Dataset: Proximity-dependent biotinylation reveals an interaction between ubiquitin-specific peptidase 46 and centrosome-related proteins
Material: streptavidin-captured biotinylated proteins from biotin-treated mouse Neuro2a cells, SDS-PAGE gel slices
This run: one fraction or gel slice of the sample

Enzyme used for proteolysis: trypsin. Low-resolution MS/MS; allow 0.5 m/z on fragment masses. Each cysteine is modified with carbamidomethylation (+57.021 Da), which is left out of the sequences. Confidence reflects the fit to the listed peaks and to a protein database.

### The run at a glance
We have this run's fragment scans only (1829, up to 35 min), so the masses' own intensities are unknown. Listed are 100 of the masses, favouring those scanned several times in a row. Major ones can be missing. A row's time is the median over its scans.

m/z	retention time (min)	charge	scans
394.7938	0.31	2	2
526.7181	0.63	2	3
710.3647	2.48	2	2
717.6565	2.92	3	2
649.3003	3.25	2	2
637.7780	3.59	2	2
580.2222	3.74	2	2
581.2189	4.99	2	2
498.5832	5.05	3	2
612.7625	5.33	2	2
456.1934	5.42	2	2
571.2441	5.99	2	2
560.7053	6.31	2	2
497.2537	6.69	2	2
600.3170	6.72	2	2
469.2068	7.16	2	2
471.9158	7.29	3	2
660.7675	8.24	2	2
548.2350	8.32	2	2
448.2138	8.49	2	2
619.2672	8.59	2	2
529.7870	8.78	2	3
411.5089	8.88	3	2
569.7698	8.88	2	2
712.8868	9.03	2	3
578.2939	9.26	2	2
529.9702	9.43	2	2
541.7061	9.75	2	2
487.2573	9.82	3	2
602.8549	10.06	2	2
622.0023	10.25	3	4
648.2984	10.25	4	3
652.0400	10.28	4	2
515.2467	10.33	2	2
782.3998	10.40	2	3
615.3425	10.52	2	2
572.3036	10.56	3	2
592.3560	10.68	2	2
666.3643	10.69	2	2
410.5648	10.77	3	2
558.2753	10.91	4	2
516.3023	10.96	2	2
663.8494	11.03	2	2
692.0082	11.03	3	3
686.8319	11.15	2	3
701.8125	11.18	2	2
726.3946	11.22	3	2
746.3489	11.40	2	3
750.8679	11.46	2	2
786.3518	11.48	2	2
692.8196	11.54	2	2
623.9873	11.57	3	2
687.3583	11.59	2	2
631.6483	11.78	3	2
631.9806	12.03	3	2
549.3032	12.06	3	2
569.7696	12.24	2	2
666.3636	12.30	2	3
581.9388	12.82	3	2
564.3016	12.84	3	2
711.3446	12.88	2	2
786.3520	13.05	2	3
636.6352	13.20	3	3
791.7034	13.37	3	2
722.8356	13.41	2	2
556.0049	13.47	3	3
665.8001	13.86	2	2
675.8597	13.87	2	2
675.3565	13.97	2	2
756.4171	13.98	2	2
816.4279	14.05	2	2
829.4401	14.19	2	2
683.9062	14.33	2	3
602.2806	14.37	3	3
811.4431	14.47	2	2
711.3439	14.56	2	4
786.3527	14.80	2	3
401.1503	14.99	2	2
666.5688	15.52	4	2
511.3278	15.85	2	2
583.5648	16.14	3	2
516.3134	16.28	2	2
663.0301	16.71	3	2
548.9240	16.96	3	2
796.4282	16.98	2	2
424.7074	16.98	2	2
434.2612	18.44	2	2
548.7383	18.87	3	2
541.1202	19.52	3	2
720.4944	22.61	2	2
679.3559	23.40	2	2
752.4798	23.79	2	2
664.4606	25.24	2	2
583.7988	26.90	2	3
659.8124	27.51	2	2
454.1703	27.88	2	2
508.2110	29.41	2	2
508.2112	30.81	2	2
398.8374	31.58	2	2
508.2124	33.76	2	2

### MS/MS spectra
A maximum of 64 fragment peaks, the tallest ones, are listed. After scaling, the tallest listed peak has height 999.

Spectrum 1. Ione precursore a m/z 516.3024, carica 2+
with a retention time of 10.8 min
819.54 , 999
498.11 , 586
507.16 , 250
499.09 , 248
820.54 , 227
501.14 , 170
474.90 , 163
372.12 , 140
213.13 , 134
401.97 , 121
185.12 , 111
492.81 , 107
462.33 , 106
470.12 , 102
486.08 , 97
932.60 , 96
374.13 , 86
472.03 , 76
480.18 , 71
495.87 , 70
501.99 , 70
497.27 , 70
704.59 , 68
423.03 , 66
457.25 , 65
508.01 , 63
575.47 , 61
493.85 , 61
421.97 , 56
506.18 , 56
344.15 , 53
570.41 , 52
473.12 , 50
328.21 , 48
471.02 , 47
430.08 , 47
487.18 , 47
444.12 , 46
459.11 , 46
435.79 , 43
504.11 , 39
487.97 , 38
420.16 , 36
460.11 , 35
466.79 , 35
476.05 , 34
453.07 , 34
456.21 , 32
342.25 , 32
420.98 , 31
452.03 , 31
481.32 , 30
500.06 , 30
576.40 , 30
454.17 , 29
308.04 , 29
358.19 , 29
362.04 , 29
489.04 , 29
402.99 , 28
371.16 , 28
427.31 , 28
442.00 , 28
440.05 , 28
Peak identities: 462.33 [y(4)], 575.47 [y(5) +L], 819.54 [y(7) +DE], 932.60 [y(8) +L], 213.13 [b(2) +VL], 328.21 [b(3) +D], 457.25 [b(4) +E], 570.41 [b(5) +L], 185.12 [a(2)], 507.16 [precursor-H2O(2+)], 576.40 [y(5) M+1], 820.54 [y(7) M+1]
Peptide call: VLDELTLTK [firm]

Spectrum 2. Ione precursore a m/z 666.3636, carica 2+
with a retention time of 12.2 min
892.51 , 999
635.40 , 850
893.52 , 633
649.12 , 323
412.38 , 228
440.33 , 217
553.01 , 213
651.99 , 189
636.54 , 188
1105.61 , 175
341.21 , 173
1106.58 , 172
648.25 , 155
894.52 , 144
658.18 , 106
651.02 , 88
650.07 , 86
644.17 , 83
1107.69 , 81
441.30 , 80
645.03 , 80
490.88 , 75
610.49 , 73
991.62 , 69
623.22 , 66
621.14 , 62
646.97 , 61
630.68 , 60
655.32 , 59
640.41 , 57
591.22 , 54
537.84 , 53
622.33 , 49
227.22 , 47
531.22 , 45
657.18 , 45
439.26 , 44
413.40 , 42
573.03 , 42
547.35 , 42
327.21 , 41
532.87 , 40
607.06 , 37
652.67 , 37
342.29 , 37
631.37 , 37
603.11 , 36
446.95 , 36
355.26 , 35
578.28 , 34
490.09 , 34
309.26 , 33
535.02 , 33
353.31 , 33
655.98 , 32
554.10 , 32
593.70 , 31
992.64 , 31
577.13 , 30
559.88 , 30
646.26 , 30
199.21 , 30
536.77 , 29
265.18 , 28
Peak identities: 439.26 [y(3) +YEK], 892.51 [y(7)], 991.62 [y(8) +V], 1105.61 [y(9) +N], 227.22 [b(2) +IL], 341.21 [b(3) +N], 440.33 [b(4) +V], 199.21 [a(2)], 412.38 [a(4)], 658.18 [precursor-NH3(2+)], 441.30 [b(4) M+1], 992.64 [y(8) M+1]
Peptide call: ILNVPQDLYEK [good]

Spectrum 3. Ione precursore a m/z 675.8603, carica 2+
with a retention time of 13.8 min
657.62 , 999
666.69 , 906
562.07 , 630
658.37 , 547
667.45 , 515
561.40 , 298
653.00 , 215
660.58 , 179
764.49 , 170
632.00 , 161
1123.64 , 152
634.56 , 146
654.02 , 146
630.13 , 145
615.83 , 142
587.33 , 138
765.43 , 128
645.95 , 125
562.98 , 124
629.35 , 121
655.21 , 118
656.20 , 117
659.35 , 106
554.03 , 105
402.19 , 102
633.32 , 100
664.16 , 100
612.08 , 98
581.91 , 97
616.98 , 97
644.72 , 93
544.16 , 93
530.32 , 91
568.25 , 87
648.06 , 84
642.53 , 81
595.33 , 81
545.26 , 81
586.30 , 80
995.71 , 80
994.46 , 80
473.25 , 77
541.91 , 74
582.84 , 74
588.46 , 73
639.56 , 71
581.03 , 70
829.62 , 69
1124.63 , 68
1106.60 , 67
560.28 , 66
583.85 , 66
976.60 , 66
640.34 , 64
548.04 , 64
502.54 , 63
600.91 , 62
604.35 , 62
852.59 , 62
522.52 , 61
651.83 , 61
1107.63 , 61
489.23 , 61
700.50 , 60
Peak identities: 473.25 [y(4)], 587.33 [y(5) +N], 700.50 [y(6) +L], 829.62 [y(7) +E], 976.60 [y(8) +F], 1123.64 [y(9) +F], 562.07 [y(9)(2+)], 612.08 [y(10)(2+) +V], 764.49 [b(6)], 1106.60 [y(9)-NH3], 633.32 [b(5)-H2O], 666.69 [precursor-H2O(2+)], 1124.63 [y(9) M+1]
Peptide call: QVFFELNGQLR [firm]

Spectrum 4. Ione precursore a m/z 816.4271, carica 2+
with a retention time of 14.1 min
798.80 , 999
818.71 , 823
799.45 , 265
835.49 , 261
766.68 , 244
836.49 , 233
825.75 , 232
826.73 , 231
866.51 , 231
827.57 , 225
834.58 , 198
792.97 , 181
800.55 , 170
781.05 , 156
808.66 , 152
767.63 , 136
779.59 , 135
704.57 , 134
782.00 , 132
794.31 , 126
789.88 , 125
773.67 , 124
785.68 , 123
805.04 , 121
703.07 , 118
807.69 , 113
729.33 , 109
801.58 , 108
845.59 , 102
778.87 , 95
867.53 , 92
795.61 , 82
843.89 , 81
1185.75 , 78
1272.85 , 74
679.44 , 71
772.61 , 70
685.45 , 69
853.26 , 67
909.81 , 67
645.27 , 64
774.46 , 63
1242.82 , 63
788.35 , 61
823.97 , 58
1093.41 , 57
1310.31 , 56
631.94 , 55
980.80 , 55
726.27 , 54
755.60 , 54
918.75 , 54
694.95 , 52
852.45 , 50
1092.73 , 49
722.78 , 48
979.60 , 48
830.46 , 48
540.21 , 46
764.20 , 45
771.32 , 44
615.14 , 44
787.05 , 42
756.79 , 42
Peak identities: 779.59 [y(8)], 866.51 [y(9) +S], 979.60 [y(10) +L], 1092.73 [y(11) +L], 766.68 [b(7)], 807.69 [precursor-H2O(2+)], 767.63 [b(7) M+1], 867.53 [y(9) M+1]
Peptide call: IQVAQLLSTTESPASS [good]

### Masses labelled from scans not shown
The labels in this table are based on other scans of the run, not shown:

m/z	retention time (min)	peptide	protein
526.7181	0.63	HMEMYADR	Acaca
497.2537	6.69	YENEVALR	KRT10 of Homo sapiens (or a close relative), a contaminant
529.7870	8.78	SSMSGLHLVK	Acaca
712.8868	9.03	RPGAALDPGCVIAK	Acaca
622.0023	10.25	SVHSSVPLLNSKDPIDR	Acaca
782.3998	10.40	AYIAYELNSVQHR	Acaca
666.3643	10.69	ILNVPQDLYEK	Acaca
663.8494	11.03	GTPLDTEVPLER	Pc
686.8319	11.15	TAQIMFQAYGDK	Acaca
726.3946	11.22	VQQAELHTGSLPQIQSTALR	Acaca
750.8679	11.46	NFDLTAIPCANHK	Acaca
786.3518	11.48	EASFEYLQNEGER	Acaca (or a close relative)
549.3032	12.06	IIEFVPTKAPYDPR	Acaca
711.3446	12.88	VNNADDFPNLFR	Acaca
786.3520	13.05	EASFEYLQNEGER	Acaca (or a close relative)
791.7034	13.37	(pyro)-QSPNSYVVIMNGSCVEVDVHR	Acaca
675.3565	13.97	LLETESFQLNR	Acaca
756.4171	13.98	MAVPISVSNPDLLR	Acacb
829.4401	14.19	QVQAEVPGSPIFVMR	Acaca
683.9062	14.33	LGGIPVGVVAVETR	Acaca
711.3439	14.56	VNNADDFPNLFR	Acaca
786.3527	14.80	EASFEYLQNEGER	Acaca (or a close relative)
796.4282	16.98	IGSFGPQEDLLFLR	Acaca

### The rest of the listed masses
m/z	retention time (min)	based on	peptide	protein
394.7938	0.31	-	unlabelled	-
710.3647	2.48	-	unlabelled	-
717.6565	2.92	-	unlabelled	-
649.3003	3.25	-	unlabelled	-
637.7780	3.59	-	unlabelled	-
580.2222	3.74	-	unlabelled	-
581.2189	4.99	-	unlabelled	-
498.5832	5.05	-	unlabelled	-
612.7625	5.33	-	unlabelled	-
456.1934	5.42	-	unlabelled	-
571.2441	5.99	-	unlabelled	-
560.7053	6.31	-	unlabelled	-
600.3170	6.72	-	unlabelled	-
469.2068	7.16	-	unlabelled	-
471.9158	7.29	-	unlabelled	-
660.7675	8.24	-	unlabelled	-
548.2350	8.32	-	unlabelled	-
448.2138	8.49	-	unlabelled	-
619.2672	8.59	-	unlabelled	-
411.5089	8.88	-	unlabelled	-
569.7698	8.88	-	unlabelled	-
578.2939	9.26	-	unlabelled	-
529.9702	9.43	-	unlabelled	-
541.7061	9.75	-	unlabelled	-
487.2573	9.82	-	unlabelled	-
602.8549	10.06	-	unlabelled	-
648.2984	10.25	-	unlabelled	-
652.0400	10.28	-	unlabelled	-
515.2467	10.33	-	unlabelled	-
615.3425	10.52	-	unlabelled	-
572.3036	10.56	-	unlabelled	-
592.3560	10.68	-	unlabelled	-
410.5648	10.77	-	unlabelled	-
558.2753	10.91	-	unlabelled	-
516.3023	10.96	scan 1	VLDELTLTK	KRT10 of Homo sapiens (or a close relative), a contaminant
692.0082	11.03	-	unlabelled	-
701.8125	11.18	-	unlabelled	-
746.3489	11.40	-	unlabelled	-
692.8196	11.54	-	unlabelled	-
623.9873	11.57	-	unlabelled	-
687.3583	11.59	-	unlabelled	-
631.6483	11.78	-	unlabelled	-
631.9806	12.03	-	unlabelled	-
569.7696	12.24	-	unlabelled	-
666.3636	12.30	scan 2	ILNVPQDLYEK	Acaca
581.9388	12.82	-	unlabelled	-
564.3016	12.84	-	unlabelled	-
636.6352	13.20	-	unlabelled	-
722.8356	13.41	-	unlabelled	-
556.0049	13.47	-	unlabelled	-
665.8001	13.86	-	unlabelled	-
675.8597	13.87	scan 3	QVFFELNGQLR	Pc
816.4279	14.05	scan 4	IQVAQLLSTTESPASS	Acacb
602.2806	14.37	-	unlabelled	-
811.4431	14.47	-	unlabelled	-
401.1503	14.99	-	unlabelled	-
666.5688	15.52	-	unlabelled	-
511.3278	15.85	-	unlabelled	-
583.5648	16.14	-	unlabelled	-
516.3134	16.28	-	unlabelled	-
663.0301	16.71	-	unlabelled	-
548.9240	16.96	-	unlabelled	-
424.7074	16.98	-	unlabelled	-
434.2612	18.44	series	probably a PEG-type polymer or detergent, one of a series 44.026 Da apart in neutral mass	-
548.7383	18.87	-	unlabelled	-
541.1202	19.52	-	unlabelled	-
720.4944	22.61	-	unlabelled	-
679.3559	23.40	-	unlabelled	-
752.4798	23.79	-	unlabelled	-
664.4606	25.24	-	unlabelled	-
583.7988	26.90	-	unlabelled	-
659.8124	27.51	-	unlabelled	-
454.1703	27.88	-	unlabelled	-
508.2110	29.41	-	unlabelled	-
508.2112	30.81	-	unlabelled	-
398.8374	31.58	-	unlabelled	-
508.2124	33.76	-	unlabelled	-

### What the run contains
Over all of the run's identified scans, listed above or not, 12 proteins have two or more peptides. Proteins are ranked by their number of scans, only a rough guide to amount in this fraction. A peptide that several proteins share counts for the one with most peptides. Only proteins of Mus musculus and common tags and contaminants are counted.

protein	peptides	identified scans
Acetyl-CoA carboxylase 1 (Acaca, Q5SWU9)	84	199
Keratin, type II cytoskeletal 1 (KRT1, P04264, Homo sapiens), a common contaminant	21	25
Pyruvate carboxylase, mitochondrial (Pc, Q05920)	17	19
Keratin, type II cytoskeletal 2 epidermal (KRT2, P35908, Homo sapiens), a common contaminant	14	15
Keratin, type I cytoskeletal 9 (KRT9, P35527, Homo sapiens), a common contaminant	10	12
Keratin, type I cytoskeletal 10 (KRT10, P13645, Homo sapiens), a common contaminant	9	12
Trypsin (P00761, Sus scrofa), a common contaminant	3	7
Acetyl-CoA carboxylase 2 (Acacb, E9Q4Z2)	3	5
Ubiquitin-associated protein 2-like (Ubap2l, Q80X50)	3	5
GRB10-interacting GYF protein 2 (Gigyf2, Q6Y7W8)	2	2
Keratin, type II cytoskeletal 5 (KRT5, P13647, Homo sapiens), a common contaminant	2	2
Hornerin (HRNR, Q86YZ3, Homo sapiens), a common contaminant	2	2